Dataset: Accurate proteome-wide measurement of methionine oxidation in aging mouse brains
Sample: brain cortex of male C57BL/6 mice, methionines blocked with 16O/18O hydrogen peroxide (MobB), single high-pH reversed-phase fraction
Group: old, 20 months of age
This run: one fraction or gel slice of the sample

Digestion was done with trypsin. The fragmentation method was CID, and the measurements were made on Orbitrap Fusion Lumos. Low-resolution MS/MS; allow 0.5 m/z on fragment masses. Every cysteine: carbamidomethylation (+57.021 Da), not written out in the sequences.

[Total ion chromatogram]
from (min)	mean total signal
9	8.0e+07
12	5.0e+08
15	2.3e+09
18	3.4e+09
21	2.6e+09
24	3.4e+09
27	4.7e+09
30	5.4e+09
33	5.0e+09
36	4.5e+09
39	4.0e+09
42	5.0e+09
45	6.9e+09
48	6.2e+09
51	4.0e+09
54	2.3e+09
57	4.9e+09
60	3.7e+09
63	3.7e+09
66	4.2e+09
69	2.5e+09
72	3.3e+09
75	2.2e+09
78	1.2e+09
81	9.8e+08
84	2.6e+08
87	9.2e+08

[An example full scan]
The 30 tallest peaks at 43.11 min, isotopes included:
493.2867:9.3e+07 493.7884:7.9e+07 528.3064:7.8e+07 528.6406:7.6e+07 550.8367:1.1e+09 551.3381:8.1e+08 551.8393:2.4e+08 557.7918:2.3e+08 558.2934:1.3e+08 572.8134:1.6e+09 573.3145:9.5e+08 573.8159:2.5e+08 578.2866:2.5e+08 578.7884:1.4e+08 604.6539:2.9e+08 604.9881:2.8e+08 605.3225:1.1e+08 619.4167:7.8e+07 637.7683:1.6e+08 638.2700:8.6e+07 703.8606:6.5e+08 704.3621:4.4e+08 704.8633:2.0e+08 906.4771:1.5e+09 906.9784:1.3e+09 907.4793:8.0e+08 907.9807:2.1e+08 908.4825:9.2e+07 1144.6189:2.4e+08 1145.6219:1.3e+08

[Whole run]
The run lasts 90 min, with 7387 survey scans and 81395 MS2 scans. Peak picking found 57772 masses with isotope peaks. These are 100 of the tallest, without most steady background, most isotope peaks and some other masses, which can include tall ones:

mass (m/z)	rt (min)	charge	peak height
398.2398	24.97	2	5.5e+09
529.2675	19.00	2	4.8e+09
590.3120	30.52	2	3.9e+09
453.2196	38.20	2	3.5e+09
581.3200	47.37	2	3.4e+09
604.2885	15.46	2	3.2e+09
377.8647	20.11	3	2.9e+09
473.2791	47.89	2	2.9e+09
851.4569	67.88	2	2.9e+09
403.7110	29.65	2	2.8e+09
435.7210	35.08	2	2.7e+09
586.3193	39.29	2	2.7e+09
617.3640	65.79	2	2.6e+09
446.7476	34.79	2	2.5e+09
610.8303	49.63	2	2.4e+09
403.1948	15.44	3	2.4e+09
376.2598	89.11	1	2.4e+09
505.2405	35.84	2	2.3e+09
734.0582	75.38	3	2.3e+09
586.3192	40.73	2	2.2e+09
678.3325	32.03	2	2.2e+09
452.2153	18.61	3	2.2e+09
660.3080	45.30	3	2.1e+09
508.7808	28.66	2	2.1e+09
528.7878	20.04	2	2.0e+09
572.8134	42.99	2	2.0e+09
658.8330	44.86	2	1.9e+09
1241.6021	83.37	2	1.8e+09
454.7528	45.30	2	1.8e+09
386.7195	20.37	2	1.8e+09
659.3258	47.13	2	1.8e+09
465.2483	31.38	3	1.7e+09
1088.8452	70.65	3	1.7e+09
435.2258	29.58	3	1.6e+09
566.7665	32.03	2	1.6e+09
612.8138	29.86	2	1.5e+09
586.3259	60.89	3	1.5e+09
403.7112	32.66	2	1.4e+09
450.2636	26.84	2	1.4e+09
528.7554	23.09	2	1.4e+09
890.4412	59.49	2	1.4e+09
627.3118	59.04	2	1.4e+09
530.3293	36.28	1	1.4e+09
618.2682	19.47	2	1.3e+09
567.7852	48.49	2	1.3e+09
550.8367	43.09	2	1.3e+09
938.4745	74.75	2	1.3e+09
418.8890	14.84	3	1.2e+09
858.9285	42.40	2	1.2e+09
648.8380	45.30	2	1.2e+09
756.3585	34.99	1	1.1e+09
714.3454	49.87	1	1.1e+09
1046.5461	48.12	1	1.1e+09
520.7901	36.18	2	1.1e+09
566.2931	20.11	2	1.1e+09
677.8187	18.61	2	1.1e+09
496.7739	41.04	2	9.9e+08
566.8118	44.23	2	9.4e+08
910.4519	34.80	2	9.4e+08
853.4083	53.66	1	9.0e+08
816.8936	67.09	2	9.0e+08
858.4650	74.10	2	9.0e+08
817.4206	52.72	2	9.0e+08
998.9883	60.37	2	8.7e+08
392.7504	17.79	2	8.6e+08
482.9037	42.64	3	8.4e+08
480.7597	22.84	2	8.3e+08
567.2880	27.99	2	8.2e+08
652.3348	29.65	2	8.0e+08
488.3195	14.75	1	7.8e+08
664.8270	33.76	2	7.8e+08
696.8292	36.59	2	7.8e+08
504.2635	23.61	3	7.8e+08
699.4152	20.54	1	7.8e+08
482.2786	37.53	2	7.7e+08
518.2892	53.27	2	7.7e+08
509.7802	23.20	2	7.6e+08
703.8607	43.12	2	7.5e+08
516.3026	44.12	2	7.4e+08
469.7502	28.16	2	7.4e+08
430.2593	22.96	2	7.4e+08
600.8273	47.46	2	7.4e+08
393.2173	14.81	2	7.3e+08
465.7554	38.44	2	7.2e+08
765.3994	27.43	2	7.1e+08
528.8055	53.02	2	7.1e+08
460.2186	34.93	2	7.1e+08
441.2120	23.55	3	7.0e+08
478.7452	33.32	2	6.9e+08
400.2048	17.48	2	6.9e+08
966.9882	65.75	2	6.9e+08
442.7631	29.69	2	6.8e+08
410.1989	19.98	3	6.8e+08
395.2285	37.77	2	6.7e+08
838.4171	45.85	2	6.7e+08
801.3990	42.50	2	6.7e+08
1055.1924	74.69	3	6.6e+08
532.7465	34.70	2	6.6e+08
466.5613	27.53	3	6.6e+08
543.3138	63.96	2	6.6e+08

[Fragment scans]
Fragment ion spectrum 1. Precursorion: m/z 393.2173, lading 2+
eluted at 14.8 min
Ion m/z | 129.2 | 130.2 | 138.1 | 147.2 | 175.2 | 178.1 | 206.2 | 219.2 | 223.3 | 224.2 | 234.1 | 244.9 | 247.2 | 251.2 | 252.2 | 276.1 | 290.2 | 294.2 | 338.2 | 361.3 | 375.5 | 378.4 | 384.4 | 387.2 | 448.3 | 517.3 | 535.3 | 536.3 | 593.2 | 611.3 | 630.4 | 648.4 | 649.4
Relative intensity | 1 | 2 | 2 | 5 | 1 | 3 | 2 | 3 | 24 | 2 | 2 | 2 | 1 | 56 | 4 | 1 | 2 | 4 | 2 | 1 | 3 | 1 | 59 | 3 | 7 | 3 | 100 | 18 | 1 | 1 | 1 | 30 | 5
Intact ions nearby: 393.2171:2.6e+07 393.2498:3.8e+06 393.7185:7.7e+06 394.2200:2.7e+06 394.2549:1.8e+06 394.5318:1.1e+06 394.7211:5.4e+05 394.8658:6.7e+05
Likeliest peptide: HLSSVSR
Certainty: high
Ion assignments: y(1)+ = 175.2, y(3)+ = 361.3, y(4)+ = 448.3, y(5)+ = 535.3, y(6)+ = 648.4, b(2)+ = 251.2, y(5)-H2O+ = 517.3, a(2)+ = 223.3, p-H2O++ = 384.4, y(5)+ 13C = 536.3, y(6)+ 13C = 649.4

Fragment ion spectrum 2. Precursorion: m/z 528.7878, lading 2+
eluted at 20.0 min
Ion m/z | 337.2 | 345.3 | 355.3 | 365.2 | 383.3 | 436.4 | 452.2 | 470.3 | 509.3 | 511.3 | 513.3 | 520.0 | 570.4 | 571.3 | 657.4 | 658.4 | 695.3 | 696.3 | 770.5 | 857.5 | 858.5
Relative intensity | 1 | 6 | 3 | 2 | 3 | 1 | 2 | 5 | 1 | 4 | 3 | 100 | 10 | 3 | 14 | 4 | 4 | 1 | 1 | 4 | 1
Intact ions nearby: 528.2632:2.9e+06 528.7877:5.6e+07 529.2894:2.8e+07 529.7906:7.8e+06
Likeliest peptide: QASISGPAPTK
Certainty: high
Ion assignments: y(3)+ = 345.3, y(5)+ = 513.3, y(6)+ = 570.4, y(7)+ = 657.4, y(9)+ = 857.5, b(4)-NH3+ = 383.3, b(5)-NH3+ = 470.3, b(8)-NH3+ = 695.3, p-H2O++ = 520.0, y(6)+ 13C = 571.3, y(7)+ 13C = 658.4, b(8)-NH3+ 13C = 696.3, y(9)+ 13C = 858.5

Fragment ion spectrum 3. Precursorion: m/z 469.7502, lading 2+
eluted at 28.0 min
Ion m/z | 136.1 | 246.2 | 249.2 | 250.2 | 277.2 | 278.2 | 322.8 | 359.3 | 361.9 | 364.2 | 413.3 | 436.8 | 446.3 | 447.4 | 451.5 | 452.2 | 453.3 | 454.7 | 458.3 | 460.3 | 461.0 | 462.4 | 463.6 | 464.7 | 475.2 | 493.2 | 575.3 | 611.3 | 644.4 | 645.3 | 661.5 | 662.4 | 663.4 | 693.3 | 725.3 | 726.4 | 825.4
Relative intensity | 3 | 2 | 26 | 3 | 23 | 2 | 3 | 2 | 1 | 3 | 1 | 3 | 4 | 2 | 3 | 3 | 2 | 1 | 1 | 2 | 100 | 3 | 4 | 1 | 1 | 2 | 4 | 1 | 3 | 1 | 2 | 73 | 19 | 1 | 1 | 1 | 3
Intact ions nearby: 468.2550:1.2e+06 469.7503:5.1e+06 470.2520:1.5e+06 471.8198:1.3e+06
Likeliest peptide: LYSESLAR
Certainty: high
Ion assignments: y(3)+ = 359.3, y(4)+ = 446.3, y(5)+ = 575.3, y(6)+ = 662.4, y(7)+ = 825.4, b(2)+ = 277.2, b(3)+ = 364.2, b(4)+ = 493.2, b(6)+ = 693.3, y(6)-H2O+ = 644.4, y(6)-H2O++ = 322.8, a(2)+ = 249.2, p-H2O++ = 461.0, Imm-Y = 136.1, y(4)+ 13C = 447.4, y(6)+ 13C = 663.4

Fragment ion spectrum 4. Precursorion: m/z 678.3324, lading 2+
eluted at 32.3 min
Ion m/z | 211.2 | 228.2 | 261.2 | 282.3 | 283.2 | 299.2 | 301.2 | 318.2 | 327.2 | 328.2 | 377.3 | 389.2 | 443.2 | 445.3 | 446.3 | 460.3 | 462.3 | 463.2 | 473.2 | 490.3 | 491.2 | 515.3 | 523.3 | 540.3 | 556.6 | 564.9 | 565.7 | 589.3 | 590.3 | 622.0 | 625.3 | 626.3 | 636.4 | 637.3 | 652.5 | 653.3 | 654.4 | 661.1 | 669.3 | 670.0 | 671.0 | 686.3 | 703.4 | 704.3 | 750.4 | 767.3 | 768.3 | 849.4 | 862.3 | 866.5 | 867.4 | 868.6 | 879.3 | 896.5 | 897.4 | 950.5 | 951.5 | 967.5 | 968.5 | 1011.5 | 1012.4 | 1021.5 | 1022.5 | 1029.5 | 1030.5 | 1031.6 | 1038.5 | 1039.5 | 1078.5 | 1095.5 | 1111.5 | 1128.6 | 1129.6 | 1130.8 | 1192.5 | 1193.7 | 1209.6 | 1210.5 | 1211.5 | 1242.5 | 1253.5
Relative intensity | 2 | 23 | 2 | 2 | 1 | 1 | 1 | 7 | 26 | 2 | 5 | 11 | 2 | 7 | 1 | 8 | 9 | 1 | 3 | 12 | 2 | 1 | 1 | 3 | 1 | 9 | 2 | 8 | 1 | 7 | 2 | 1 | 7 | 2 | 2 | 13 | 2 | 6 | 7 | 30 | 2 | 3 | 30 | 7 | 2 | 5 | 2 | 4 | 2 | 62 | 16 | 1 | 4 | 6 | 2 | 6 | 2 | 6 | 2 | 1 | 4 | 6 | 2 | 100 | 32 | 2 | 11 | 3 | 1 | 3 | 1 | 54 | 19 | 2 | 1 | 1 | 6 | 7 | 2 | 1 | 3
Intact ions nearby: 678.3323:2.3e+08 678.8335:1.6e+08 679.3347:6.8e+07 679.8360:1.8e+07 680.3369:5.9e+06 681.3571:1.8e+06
Likeliest peptide: INVYYNEAAGNK
Certainty: high
Ion assignments: y(3)+ = 318.2, y(4)+ = 389.2, y(5)+ = 460.3, y(6)+ = 589.3, y(7)+ = 703.4, y(8)+ = 866.5, y(9)+ = 1029.5, y(10)+ = 1128.6, y(10)++ = 564.9, y(11)++ = 622.0, b(2)+ = 228.2, b(3)+ = 327.2, b(4)+ = 490.3, b(5)+ = 653.3, b(6)+ = 767.3, b(7)+ = 896.5, b(8)+ = 967.5, b(9)+ = 1038.5, b(10)+ = 1095.5, b(11)+ = 1209.6, y(5)-NH3+ = 443.2, y(7)-NH3+ = 686.3, y(8)-NH3+ = 849.4, y(9)-NH3+ = 1012.4, b(2)-NH3+ = 211.2, b(4)-NH3+ = 473.2, b(5)-NH3+ = 636.4, b(7)-NH3+ = 879.3, b(8)-NH3+ = 950.5, b(9)-NH3+ = 1021.5, a(4)+ = 462.3, b(4)+ 13C = 491.2, y(6)+ 13C = 590.3, b(5)-NH3+ 13C = 637.3, b(5)+ 13C = 654.4, y(7)+ 13C = 704.3, b(6)+ 13C = 768.3, y(8)+ 13C = 867.4, b(7)+ 13C = 897.4, b(8)-NH3+ 13C = 951.5, b(8)+ 13C = 968.5, b(9)-NH3+ 13C = 1022.5, y(9)+ 13C = 1030.5, b(9)+ 13C = 1039.5, y(10)+ 13C = 1129.6

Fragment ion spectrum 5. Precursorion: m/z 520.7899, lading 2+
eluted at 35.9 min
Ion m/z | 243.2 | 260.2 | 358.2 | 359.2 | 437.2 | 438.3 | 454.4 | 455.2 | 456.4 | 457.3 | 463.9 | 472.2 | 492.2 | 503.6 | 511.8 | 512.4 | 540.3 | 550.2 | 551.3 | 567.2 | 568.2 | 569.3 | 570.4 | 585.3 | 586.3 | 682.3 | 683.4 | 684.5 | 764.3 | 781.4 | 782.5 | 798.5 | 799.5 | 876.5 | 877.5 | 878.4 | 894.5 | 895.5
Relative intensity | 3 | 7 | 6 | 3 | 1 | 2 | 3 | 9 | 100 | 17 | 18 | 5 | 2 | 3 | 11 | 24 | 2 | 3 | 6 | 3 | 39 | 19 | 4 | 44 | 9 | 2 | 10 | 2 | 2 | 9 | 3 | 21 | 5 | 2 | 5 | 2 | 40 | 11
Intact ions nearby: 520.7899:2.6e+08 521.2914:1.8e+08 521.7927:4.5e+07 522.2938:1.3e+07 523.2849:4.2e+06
Likeliest peptide: GGQDNIPVLK
Certainty: high
Ion assignments: y(2)+ = 260.2, y(3)+ = 359.2, y(4)+ = 456.4, y(6)+ = 683.4, y(7)+ = 798.5, y(8)++ = 463.9, b(4)+ = 358.2, b(5)+ = 472.2, b(6)+ = 585.3, b(7)+ = 682.3, b(8)+ = 781.4, b(9)+ = 894.5, y(4)-H2O+ = 438.3, b(6)-H2O+ = 567.2, b(6)-NH3+ = 568.2, b(9)-H2O+ = 876.5, b(9)-NH3+ = 877.5, p-H2O++ = 511.8, y(4)+ 13C = 457.3, b(6)+ 13C = 586.3, y(6)+ 13C = 684.5, b(8)+ 13C = 782.5, y(7)+ 13C = 799.5, b(9)-NH3+ 13C = 878.4, b(9)+ 13C = 895.5

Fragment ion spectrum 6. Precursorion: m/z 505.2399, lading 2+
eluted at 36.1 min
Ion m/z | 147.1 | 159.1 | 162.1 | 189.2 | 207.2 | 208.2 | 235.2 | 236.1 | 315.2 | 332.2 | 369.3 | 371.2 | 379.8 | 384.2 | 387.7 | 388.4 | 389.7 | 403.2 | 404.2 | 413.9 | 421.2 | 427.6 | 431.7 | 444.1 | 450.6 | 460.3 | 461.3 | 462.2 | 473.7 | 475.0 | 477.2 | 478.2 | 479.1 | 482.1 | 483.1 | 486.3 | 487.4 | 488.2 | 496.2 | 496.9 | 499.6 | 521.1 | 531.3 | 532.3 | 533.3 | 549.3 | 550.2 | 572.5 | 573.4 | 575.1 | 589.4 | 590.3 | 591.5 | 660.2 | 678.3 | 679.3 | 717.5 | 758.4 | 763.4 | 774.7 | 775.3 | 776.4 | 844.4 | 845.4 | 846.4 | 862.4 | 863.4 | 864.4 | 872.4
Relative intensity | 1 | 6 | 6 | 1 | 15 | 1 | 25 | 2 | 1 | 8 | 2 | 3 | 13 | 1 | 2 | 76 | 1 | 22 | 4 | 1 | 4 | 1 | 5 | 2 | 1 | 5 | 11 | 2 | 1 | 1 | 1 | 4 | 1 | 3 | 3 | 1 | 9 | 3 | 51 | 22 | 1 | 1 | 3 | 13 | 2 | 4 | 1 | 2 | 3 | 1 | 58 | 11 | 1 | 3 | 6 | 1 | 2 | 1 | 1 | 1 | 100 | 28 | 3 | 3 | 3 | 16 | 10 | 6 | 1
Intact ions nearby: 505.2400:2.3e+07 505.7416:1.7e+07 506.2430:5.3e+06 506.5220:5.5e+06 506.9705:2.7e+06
Likeliest peptide: FSWGAEGQK
Certainty: high
Ion assignments: y(3)+ = 332.2, y(4)+ = 461.3, y(5)+ = 532.3, y(6)+ = 589.4, y(7)+ = 775.3, y(7)++ = 388.4, y(8)+ = 862.4, y(8)++ = 431.7, b(2)+ = 235.2, b(3)+ = 421.2, b(4)+ = 478.2, b(5)+ = 549.3, b(6)+ = 678.3, y(8)-H2O+ = 844.4, b(3)-H2O+ = 403.2, b(4)-H2O+ = 460.3, b(5)-H2O+ = 531.3, b(6)-H2O+ = 660.2, b(8)-NH3+ = 846.4, a(2)+ = 207.2, p-H2O++ = 496.2, Imm-W = 159.1, y(4)+ 13C = 462.2, b(4)+ 13C = 479.1, y(5)+ 13C = 533.3, b(5)+ 13C = 550.2, y(6)+ 13C = 590.3, b(6)+ 13C = 679.3, y(7)+ 13C = 776.4

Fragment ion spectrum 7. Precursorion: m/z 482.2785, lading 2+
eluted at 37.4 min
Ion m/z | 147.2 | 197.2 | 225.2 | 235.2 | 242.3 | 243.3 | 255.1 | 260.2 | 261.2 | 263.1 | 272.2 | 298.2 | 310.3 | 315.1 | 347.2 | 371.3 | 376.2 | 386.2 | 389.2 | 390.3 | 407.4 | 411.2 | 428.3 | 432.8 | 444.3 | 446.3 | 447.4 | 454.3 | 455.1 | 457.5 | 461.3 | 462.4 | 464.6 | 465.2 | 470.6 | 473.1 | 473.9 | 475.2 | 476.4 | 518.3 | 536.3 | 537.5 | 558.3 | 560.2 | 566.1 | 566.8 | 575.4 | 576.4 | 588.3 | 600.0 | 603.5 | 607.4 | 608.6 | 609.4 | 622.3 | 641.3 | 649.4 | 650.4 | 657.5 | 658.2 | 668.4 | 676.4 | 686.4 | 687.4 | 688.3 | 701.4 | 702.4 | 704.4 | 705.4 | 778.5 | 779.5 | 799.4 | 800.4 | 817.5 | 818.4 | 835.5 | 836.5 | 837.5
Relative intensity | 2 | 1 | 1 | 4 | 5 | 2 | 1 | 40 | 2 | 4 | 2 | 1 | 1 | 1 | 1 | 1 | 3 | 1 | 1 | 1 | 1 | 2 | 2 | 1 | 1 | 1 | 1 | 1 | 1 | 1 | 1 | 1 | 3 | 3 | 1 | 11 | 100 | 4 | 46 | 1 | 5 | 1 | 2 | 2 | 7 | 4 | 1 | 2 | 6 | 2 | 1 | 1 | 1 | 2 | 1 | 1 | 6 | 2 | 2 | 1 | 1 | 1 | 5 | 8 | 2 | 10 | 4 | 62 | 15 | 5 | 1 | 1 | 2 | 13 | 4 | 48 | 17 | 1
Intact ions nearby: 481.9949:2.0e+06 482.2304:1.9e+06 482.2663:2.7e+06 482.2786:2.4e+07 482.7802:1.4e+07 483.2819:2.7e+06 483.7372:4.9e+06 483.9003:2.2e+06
Likeliest peptide: KGEIFELK
Certainty: high
Ion assignments: y(1)+ = 147.2, y(2)+ = 260.2, y(4)+ = 536.3, y(5)+ = 649.4, y(6)+ = 778.5, y(7)+ = 835.5, b(4)+ = 428.3, b(6)+ = 704.4, b(7)+ = 817.5, y(2)-H2O+ = 242.3, b(4)-NH3+ = 411.2, b(5)-NH3+ = 558.3, b(6)-H2O+ = 686.4, b(6)-NH3+ = 687.4, p-H2O++ = 473.1, y(4)+ 13C = 537.5, y(5)+ 13C = 650.4, b(6)-NH3+ 13C = 688.3, b(6)+ 13C = 705.4, y(6)+ 13C = 779.5, y(7)+ 13C = 836.5

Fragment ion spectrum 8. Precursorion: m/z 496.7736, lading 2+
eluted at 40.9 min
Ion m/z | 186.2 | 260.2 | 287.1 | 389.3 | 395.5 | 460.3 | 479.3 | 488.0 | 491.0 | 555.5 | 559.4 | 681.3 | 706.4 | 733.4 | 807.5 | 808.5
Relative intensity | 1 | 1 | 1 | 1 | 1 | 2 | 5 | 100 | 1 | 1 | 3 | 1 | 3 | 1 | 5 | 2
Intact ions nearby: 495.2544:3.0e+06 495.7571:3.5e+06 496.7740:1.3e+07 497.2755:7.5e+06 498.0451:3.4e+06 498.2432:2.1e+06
Likeliest peptide: ANTFVAELK
Certainty: high
Ion assignments: y(2)+ = 260.2, y(3)+ = 389.3, y(5)+ = 559.4, y(6)+ = 706.4, y(7)+ = 807.5, b(3)+ = 287.1, b(7)+ = 733.4, p-H2O++ = 488.0, y(7)+ 13C = 808.5

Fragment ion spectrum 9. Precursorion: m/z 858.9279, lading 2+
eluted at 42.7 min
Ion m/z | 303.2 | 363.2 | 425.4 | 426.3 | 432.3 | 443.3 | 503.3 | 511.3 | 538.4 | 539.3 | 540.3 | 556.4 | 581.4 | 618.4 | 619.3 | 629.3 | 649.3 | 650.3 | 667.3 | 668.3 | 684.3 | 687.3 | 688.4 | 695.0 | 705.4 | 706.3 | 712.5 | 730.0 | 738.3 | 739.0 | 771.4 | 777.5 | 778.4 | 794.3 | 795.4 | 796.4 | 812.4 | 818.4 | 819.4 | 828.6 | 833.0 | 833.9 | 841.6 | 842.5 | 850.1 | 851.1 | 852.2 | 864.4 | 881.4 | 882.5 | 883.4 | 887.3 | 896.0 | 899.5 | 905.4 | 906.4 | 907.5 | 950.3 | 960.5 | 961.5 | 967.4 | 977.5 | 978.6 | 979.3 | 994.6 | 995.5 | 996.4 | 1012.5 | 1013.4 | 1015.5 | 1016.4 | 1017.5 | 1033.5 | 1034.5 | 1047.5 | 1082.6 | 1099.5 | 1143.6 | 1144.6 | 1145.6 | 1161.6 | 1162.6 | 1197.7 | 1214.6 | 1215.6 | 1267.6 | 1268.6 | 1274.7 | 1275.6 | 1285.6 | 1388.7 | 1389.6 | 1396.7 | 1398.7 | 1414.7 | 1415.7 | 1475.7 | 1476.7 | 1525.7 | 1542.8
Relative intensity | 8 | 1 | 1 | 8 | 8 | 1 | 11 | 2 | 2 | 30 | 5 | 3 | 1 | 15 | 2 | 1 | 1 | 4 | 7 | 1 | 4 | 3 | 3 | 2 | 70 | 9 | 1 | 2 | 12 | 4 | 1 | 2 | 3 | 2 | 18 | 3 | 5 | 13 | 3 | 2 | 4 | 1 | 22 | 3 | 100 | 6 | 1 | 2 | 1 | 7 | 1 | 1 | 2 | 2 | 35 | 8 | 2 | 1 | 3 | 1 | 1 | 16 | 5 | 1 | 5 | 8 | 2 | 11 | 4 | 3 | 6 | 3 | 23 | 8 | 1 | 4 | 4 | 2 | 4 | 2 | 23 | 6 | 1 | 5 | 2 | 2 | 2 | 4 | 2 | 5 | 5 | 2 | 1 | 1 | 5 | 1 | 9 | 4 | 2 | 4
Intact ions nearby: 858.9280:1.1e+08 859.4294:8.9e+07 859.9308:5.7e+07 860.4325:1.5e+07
Likeliest peptide: QISNLQQSISDAEQR
Certainty: high
Ion assignments: y(2)+ = 303.2, y(3)+ = 432.3, y(4)+ = 503.3, y(5)+ = 618.4, y(6)+ = 705.4, y(7)+ = 818.4, y(8)+ = 905.4, y(9)+ = 1033.5, y(10)+ = 1161.6, y(11)+ = 1274.7, y(12)+ = 1388.7, y(12)++ = 695.0, y(13)+ = 1475.7, y(13)++ = 738.3, b(5)+ = 556.4, b(6)+ = 684.3, b(7)+ = 812.4, b(8)+ = 899.5, b(9)+ = 1012.5, b(10)+ = 1099.5, b(11)+ = 1214.6, b(12)+ = 1285.6, b(13)+ = 1414.7, b(14)+ = 1542.8, y(6)-H2O+ = 687.3, y(9)-H2O+ = 1015.5, y(9)-NH3+ = 1016.4, y(10)-NH3+ = 1144.6, b(4)-NH3+ = 426.3, b(5)-NH3+ = 539.3, b(6)-NH3+ = 667.3, b(7)-NH3+ = 795.4, b(8)-NH3+ = 882.5, b(9)-H2O+ = 994.6, b(9)-NH3+ = 995.5, b(10)-NH3+ = 1082.6, b(12)-NH3+ = 1268.6, p-H2O++ = 850.1, b(5)-NH3+ 13C = 540.3, y(5)+ 13C = 619.3, b(6)-NH3+ 13C = 668.3, y(6)+ 13C = 706.3, b(7)-NH3+ 13C = 796.4, y(7)+ 13C = 819.4, b(8)-NH3+ 13C = 883.4, y(8)+ 13C = 906.4, b(9)-NH3+ 13C = 996.4, b(9)+ 13C = 1013.4, y(9)-NH3+ 13C = 1017.5, y(9)+ 13C = 1034.5, y(10)-NH3+ 13C = 1145.6, y(10)+ 13C = 1162.6, b(11)+ 13C = 1215.6, y(11)+ 13C = 1275.6, y(12)+ 13C = 1389.6, b(13)+ 13C = 1415.7, y(13)+ 13C = 1476.7

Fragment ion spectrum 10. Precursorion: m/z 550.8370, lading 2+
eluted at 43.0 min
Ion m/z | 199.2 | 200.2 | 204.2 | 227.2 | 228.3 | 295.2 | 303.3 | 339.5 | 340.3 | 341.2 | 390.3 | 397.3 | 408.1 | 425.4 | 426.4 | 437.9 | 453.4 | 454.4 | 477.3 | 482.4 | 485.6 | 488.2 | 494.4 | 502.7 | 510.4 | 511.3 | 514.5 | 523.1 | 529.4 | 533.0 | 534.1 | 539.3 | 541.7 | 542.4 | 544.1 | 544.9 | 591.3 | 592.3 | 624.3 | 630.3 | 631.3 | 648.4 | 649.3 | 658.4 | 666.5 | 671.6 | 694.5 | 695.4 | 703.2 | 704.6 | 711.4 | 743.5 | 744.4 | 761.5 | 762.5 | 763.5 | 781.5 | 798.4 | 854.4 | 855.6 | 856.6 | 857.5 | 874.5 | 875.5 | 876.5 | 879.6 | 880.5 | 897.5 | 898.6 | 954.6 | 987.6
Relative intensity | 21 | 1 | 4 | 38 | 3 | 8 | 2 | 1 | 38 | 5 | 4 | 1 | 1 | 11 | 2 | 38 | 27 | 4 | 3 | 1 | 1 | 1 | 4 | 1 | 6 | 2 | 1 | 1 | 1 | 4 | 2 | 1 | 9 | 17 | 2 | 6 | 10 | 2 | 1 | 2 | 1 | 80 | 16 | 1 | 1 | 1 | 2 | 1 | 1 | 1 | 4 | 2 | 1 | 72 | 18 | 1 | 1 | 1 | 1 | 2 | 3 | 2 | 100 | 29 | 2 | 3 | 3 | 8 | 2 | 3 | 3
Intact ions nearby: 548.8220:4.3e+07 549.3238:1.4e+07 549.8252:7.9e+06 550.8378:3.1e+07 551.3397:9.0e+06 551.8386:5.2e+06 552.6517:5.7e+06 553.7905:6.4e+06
Likeliest peptide: LLIIGNSSVGK
Certainty: very low
Not ruled out: LLLIGNSSVGK [very low]; ILIIGNSSVGK [very low]
Ion assignments (top candidate): y(2)+ = 204.2, y(3)+ = 303.3, y(4)+ = 390.3, y(5)+ = 477.3, y(6)+ = 591.3, y(7)+ = 648.4, y(8)+ = 761.5, y(9)+ = 874.5, y(9)++ = 437.9, y(10)+ = 987.6, y(10)++ = 494.4, b(2)+ = 227.2, b(3)+ = 340.3, b(4)+ = 453.4, b(5)+ = 510.4, b(7)+ = 711.4, b(9)+ = 897.5, b(10)+ = 954.6, y(9)-H2O+ = 856.6, b(7)-NH3+ = 694.5, b(9)-H2O+ = 879.6, a(2)+ = 199.2, a(4)+ = 425.4, p-H2O++ = 541.7, b(4)+ 13C = 454.4, b(5)+ 13C = 511.3, y(6)+ 13C = 592.3, y(7)+ 13C = 649.3, b(7)-NH3+ 13C = 695.4, y(8)+ 13C = 762.5, y(9)+ 13C = 875.5, b(9)+ 13C = 898.6

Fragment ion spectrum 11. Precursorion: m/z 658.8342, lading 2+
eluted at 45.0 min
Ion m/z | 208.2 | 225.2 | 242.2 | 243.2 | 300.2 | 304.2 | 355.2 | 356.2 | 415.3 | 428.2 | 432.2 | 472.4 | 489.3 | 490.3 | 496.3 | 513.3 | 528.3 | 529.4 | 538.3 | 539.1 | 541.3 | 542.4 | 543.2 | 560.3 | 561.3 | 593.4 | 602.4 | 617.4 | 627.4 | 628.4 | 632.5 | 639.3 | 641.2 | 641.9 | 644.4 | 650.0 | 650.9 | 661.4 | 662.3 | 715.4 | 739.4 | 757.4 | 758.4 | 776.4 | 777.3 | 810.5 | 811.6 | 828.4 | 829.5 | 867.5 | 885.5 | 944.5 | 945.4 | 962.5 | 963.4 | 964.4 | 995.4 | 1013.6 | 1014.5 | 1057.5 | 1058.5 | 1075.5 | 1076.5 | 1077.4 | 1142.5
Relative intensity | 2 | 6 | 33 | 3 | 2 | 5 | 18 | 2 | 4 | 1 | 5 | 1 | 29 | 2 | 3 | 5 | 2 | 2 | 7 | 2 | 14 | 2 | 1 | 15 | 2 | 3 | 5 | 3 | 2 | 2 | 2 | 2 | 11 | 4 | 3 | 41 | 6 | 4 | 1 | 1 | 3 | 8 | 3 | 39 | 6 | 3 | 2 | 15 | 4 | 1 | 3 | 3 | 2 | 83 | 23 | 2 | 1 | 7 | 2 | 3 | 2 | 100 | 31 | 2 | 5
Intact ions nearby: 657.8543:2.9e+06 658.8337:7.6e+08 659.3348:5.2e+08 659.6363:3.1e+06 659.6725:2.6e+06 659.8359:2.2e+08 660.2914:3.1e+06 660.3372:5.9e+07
Likeliest peptide: LQIWDTAGQER
Certainty: low
Not ruled out: LQLWDTAGQER [very low]
Ion assignments (top candidate): y(2)+ = 304.2, y(3)+ = 432.2, y(4)+ = 489.3, y(5)+ = 560.3, y(6)+ = 661.4, y(7)+ = 776.4, y(8)+ = 962.5, y(9)+ = 1075.5, y(9)++ = 538.3, y(10)++ = 602.4, b(2)+ = 242.2, b(3)+ = 355.2, b(4)+ = 541.3, b(6)+ = 757.4, b(7)+ = 828.4, b(8)+ = 885.5, b(9)+ = 1013.6, b(10)+ = 1142.5, y(3)-NH3+ = 415.3, y(6)-NH3+ = 644.4, y(8)-H2O+ = 944.5, y(9)-H2O+ = 1057.5, b(2)-NH3+ = 225.2, b(6)-H2O+ = 739.4, b(7)-H2O+ = 810.5, b(8)-H2O+ = 867.5, a(4)+ = 513.3, p-H2O++ = 650.0, b(3)+ 13C = 356.2, y(4)+ 13C = 490.3, y(5)+ 13C = 561.3, y(6)+ 13C = 662.3, y(7)+ 13C = 777.3, b(7)-H2O+ 13C = 811.6, b(7)+ 13C = 829.5, y(8)+ 13C = 963.4, b(9)+ 13C = 1014.5, y(9)+ 13C = 1076.5

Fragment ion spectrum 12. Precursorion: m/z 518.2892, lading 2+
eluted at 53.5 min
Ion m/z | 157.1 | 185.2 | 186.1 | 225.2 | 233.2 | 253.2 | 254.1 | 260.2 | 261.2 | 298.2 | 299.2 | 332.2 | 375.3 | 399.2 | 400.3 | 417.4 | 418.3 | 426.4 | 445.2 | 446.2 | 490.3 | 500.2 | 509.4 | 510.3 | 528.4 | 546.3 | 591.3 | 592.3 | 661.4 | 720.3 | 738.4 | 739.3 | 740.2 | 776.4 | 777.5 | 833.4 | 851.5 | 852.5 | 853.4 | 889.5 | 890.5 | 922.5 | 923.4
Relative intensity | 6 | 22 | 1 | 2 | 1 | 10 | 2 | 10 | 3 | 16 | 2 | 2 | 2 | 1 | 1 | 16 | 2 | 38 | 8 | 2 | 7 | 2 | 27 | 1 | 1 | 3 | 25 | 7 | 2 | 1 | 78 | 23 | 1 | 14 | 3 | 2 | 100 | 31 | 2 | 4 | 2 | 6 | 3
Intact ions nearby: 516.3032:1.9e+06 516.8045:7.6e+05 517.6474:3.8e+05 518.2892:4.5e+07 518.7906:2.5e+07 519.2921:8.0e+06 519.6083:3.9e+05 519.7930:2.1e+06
Likeliest peptide: LAIFTDDIK
Certainty: high
Ion assignments: y(2)+ = 260.2, y(3)+ = 375.3, y(4)+ = 490.3, y(5)+ = 591.3, y(6)+ = 738.4, y(7)+ = 851.5, y(7)++ = 426.4, y(8)+ = 922.5, b(2)+ = 185.2, b(3)+ = 298.2, b(4)+ = 445.2, b(5)+ = 546.3, b(6)+ = 661.4, b(7)+ = 776.4, b(8)+ = 889.5, y(7)-H2O+ = 833.4, a(2)+ = 157.1, a(4)+ or y(7)-H2O++ = 417.4, p-H2O++ = 509.4, b(4)+ 13C = 446.2, y(5)+ 13C = 592.3, y(6)+ 13C = 739.3, b(7)+ 13C = 777.5, y(7)+ 13C = 852.5, b(8)+ 13C = 890.5, y(8)+ 13C = 923.4

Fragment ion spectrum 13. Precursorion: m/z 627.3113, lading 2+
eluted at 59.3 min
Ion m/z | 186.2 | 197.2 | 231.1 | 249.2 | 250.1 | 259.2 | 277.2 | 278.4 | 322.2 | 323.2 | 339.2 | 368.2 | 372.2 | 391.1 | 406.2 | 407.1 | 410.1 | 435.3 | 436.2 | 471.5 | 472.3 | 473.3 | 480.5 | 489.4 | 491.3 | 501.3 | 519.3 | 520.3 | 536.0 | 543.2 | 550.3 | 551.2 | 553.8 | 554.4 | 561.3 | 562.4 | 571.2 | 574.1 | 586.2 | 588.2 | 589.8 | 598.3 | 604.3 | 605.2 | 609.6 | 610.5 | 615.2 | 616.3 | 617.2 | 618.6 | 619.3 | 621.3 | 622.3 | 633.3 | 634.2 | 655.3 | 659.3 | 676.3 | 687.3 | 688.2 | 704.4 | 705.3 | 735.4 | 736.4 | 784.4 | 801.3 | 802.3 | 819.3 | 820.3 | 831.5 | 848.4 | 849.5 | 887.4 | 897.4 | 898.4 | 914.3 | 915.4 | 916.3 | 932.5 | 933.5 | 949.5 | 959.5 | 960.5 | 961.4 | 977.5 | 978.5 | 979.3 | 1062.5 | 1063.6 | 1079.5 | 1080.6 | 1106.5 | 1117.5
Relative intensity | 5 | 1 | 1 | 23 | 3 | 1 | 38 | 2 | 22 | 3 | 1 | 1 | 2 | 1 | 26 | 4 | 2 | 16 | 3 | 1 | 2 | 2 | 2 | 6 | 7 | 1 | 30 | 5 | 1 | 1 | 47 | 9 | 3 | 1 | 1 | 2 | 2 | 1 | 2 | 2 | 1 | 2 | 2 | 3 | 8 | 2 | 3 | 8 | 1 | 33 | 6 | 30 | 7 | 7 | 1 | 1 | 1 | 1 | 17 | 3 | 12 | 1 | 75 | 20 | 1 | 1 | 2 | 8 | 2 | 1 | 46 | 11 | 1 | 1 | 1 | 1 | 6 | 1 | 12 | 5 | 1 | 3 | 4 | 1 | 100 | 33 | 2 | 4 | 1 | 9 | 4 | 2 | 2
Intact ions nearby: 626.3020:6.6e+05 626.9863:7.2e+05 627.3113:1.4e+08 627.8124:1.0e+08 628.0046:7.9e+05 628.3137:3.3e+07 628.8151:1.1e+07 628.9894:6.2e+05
Likeliest peptide: FEELNADLFR
Certainty: high
Ion assignments: y(2)+ = 322.2, y(3)+ = 435.3, y(4)+ = 550.3, y(5)+ = 621.3, y(6)+ = 735.4, y(7)+ = 848.4, y(8)+ = 977.5, y(8)++ = 489.4, y(9)+ = 1106.5, y(9)++ = 553.8, b(2)+ = 277.2, b(3)+ = 406.2, b(4)+ = 519.3, b(5)+ = 633.3, b(6)+ = 704.4, b(7)+ = 819.3, b(8)+ = 932.5, b(9)+ = 1079.5, y(8)-H2O+ = 959.5, y(8)-NH3+ = 960.5, b(5)-H2O+ = 615.2, b(5)-NH3+ = 616.3, b(6)-NH3+ = 687.3, b(7)-NH3+ = 802.3, b(8)-NH3+ = 915.4, b(9)-NH3+ = 1062.5, a(2)+ = 249.2, a(4)+ = 491.3, p-H2O++ = 618.6, b(3)+ 13C = 407.1, y(3)+ 13C = 436.2, b(4)+ 13C = 520.3, y(4)+ 13C = 551.2, b(5)-NH3+ 13C = 617.2, y(5)+ 13C = 622.3, b(5)+ 13C = 634.2, b(6)-NH3+ 13C = 688.2, b(6)+ 13C = 705.3, y(6)+ 13C = 736.4, b(7)+ 13C = 820.3, y(7)+ 13C = 849.5, b(8)-NH3+ 13C = 916.3, b(8)+ 13C = 933.5, y(8)-NH3+ 13C = 961.4, y(8)+ 13C = 978.5, b(9)-NH3+ 13C = 1063.6, b(9)+ 13C = 1080.6

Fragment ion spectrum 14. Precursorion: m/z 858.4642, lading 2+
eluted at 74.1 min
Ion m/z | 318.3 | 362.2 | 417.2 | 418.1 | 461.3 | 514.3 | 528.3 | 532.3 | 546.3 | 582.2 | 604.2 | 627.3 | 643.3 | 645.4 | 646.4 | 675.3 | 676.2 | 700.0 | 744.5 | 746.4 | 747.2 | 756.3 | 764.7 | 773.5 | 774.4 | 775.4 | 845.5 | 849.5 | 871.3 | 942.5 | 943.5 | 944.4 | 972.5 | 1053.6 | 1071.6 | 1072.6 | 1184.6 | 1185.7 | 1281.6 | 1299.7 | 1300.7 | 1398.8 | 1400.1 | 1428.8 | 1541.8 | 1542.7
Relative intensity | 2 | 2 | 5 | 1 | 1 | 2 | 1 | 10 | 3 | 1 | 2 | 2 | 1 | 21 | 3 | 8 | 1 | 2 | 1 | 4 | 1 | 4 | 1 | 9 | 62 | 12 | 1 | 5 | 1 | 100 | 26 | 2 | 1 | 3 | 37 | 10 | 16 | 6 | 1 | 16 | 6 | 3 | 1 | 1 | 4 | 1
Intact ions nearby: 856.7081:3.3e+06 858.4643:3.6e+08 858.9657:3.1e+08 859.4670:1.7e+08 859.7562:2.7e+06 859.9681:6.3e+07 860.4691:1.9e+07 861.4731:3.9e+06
Likeliest peptide: AVFVDLEPTVIDEIR
Certainty: high
Ion assignments: y(6)+ = 744.5, y(8)+ = 942.5, y(9)+ = 1071.6, y(12)+ = 1398.8, y(12)++ = 700.0, y(13)++ = 773.5, b(3)+ = 318.3, b(7)+ = 774.4, b(9)+ = 972.5, b(13)+ = 1428.8, b(14)+ = 1541.8, b(7)-H2O+ = 756.3, a(7)+ = 746.4, y(4)+ or b(5)+ = 532.3, y(5)+ or b(6)+ = 645.4, y(10)+ or b(11)+ = 1184.6, y(11)+ or b(12)+ = 1299.7, p-H2O++ = 849.5, b(7)+ 13C = 775.4, y(8)+ 13C = 943.5, y(9)+ 13C = 1072.6, b(14)+ 13C = 1542.7

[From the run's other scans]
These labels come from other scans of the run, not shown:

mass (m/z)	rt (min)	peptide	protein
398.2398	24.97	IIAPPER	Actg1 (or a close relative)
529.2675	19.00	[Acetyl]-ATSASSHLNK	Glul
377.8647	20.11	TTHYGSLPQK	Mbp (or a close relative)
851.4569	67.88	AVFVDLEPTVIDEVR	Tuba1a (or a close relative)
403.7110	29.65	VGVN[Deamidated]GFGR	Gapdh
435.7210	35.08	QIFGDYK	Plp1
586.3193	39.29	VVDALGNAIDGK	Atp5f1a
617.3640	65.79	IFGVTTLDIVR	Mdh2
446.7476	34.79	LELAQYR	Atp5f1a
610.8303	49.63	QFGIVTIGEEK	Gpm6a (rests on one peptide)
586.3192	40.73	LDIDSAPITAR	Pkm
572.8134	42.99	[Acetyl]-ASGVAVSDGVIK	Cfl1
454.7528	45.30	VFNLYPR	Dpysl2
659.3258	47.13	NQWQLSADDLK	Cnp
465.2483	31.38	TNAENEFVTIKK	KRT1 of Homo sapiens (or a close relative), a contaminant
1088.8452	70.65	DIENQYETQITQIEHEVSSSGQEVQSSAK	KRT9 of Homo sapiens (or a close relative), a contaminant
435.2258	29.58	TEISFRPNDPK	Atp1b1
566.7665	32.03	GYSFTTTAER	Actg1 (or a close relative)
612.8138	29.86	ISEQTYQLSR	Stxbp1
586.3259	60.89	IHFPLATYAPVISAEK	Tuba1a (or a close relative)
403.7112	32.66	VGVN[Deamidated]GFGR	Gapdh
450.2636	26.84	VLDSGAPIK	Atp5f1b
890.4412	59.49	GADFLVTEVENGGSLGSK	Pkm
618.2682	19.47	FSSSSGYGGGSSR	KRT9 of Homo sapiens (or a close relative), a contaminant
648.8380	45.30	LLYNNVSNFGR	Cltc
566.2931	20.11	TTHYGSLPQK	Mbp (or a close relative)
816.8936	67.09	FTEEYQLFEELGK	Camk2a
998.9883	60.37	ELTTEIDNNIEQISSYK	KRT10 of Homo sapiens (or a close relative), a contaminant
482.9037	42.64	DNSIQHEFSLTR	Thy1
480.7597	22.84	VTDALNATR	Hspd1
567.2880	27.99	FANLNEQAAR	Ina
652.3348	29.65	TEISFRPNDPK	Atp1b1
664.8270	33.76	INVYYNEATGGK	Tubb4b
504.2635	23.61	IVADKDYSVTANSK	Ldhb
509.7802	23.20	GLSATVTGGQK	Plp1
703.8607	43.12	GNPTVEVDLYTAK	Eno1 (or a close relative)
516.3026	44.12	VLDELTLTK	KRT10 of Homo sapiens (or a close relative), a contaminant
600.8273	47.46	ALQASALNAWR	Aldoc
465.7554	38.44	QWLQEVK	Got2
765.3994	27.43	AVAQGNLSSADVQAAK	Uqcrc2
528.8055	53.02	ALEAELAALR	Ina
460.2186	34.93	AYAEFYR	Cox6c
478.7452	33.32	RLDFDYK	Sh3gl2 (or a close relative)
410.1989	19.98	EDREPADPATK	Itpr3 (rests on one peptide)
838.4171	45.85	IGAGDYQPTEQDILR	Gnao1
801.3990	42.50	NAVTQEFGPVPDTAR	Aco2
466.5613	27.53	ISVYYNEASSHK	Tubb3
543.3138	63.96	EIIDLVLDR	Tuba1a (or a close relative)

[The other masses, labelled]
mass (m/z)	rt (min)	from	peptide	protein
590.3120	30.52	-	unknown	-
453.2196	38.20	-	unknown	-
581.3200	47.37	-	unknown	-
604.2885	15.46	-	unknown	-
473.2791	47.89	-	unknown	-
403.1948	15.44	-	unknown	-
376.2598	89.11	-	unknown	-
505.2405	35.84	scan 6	FSWGAEGQK	Mbp (or a close relative)
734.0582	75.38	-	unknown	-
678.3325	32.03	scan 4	INVYYNEAAGNK	Tubb2a
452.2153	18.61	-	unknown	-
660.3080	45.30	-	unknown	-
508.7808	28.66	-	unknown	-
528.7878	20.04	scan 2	QASISGPAPTK	Syn1
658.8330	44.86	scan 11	LQIWDTAGQER (I or L uncertain)	Rab1a (or a close relative)
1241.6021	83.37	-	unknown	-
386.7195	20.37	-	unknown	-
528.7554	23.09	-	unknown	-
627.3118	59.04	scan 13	FEELNADLFR	Hspa8 (or a close relative)
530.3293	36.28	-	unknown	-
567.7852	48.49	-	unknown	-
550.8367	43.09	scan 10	LLIIGNSSVGK (I or L uncertain)	Rab3c (or a close relative)
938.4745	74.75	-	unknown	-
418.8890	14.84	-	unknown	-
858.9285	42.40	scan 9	QISNLQQSISDAEQR	KRT1 of Homo sapiens (or a close relative), a contaminant
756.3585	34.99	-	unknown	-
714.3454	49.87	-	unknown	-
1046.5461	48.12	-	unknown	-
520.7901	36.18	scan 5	GGQDNIPVLK	Atp1a3
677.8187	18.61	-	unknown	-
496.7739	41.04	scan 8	ANTFVAELK	Mdh2
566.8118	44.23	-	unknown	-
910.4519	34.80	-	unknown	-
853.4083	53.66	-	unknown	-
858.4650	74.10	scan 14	AVFVDLEPTVIDEIR	Tuba4a
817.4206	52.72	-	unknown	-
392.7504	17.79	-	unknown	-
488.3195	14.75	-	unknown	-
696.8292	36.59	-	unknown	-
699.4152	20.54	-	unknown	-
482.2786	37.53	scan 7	KGEIFELK	Ap2b1 (or a close relative)
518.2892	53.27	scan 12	LAIFTDDIK	Stx1b
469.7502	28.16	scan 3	LYSESLAR	Gdi1 (or a close relative)
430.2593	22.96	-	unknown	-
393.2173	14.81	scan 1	HLSSVSR	Uqcrc1
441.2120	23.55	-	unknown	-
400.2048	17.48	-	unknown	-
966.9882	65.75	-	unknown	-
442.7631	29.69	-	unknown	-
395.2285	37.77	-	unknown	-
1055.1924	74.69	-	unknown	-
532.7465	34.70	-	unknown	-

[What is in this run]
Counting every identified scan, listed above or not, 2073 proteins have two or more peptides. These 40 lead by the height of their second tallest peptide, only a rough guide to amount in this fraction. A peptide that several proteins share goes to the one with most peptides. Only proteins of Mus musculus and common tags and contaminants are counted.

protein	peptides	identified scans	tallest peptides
Actin, cytoplasmic 2 (Actg1, P63260) (or a close relative)	29	77	5.5e+09 3.6e+09 1.6e+09
Isoform 4 of Myelin basic protein (Mbp, P04370-4)	13	89	4.2e+09 2.9e+09 2.3e+09
ATP synthase F(1) complex subunit alpha, mitochondrial (Atp5f1a, Q03265)	21	38	2.7e+09 2.5e+09 2.3e+08
Dihydropyrimidinase-related protein 2 (Dpysl2, O08553)	14	122	4.0e+09 1.8e+09 5.8e+08
Sodium/potassium-transporting ATPase subunit beta-1 (Atp1b1, P14094)	8	18	1.6e+09 1.6e+09 3.2e+07
Tubulin alpha-1A chain (Tuba1a, P68369) (or a close relative)	24	244	2.9e+09 1.5e+09 6.6e+08
Keratin, type I cytoskeletal 10 (KRT10, P13645, Homo sapiens), a common contaminant	26	109	1.4e+09 1.4e+09 1.3e+09
ATP synthase F(1) complex catalytic subunit beta, mitochondrial (Atp5f1b, P56480)	17	90	1.4e+09 1.4e+09 3.9e+08
Pyruvate kinase PKM (Pkm, P52480)	11	37	2.2e+09 1.4e+09 6.9e+07
Keratin, type I cytoskeletal 9 (KRT9, P35527, Homo sapiens), a common contaminant	23	79	1.7e+09 1.3e+09 9.9e+08
Keratin, type II cytoskeletal 1 (KRT1, P04264, Homo sapiens), a common contaminant	34	80	1.7e+09 1.2e+09 1.2e+08
Sodium/potassium-transporting ATPase subunit alpha-3 (Atp1a3, Q6PIC6)	28	88	1.7e+09 1.1e+09 3.9e+08
Malate dehydrogenase, mitochondrial (Mdh2, P08249)	9	40	2.6e+09 9.9e+08 1.3e+08
Calcium/calmodulin-dependent protein kinase type II subunit alpha (Camk2a, P11798)	17	94	1.4e+09 9.0e+08 2.4e+08
Synapsin-1 (Syn1, O88935)	19	30	2.0e+09 8.1e+08 4.0e+08
Myelin proteolipid protein (Plp1, P60202)	9	23	2.7e+09 7.6e+08 4.6e+07
Alpha-internexin (Ina, P46660)	13	36	8.2e+08 7.1e+08 1.8e+08
Clathrin heavy chain 1 (Cltc, Q68FD5)	43	70	1.2e+09 6.6e+08 3.3e+08
Syntaxin-1B (Stx1b, P61264)	10	27	7.7e+08 6.6e+08 4.0e+07
Guanine nucleotide-binding protein G(o) subunit alpha (Gnao1, P18872)	9	16	6.7e+08 6.4e+08 1.9e+08
Spectrin alpha chain, non-erythrocytic 1 (Sptan1, P16546)	73	135	5.9e+08 5.6e+08 3.8e+08
Cytochrome b-c1 complex subunit 1, mitochondrial (Uqcrc1, Q9CZ13)	10	13	7.3e+08 5.6e+08 1.1e+08
Tubulin beta-4B chain (Tubb4b, P68372)	28	94	7.8e+08 5.2e+08 4.6e+08
Aconitate hydratase, mitochondrial (Aco2, Q99KI0)	18	39	6.7e+08 5.2e+08 4.7e+08
Vesicle-fusing ATPase (Nsf, P46460)	16	34	7.4e+08 5.2e+08 3.1e+08
Cytochrome b-c1 complex subunit 2, mitochondrial (Uqcrc2, Q9DB77)	10	22	7.1e+08 5.0e+08 3.9e+07
Alpha-enolase (Eno1, P17182)	15	33	7.5e+08 4.7e+08 7.9e+07
Hexokinase-1 (Hk1, P17710)	16	26	5.0e+08 4.4e+08 3.7e+08
ATP synthase peripheral stalk subunit OSCP, mitochondrial (Atp5po, Q9DB20)	6	19	4.2e+08 4.2e+08 3.9e+07
Glial fibrillary acidic protein (Gfap, P03995)	15	34	5.7e+08 4.0e+08 1.7e+08
Sodium/potassium-transporting ATPase subunit alpha-2 (Atp1a2, Q6PIE5)	11	13	4.7e+08 4.0e+08 3.2e+08
Phosphoglycerate kinase 1 (Pgk1, P09411)	16	36	4.0e+08 3.6e+08 9.3e+07
Succinate--CoA ligase [ADP-forming] subunit beta, mitochondrial (Sucla2, Q9Z2I9)	9	14	4.8e+08 3.4e+08 7.2e+07
Heat shock cognate 71 kDa protein (Hspa8, P63017)	14	26	1.4e+09 3.2e+08 3.8e+07
V-type proton ATPase catalytic subunit A (Atp6v1a, P50516)	16	24	4.1e+08 3.2e+08 3.1e+08
Creatine kinase B-type (Ckb, Q04447)	18	85	5.2e+08 3.1e+08 1.0e+08
Keratin, type II cytoskeletal 2 epidermal (KRT2, P35908, Homo sapiens), a common contaminant	21	35	4.0e+08 3.1e+08 4.9e+07
Histone H3.3 (H3-3a, P84244) (or a close relative)	4	12	1.6e+09 3.0e+08 8.4e+06
Sodium/potassium-transporting ATPase subunit alpha-1 (Atp1a1, Q8VDN2)	13	47	4.4e+08 2.9e+08 1.5e+08
Heat shock protein HSP 90-beta (Hsp90ab1, P11499)	19	37	1.8e+09 2.9e+08 2.3e+08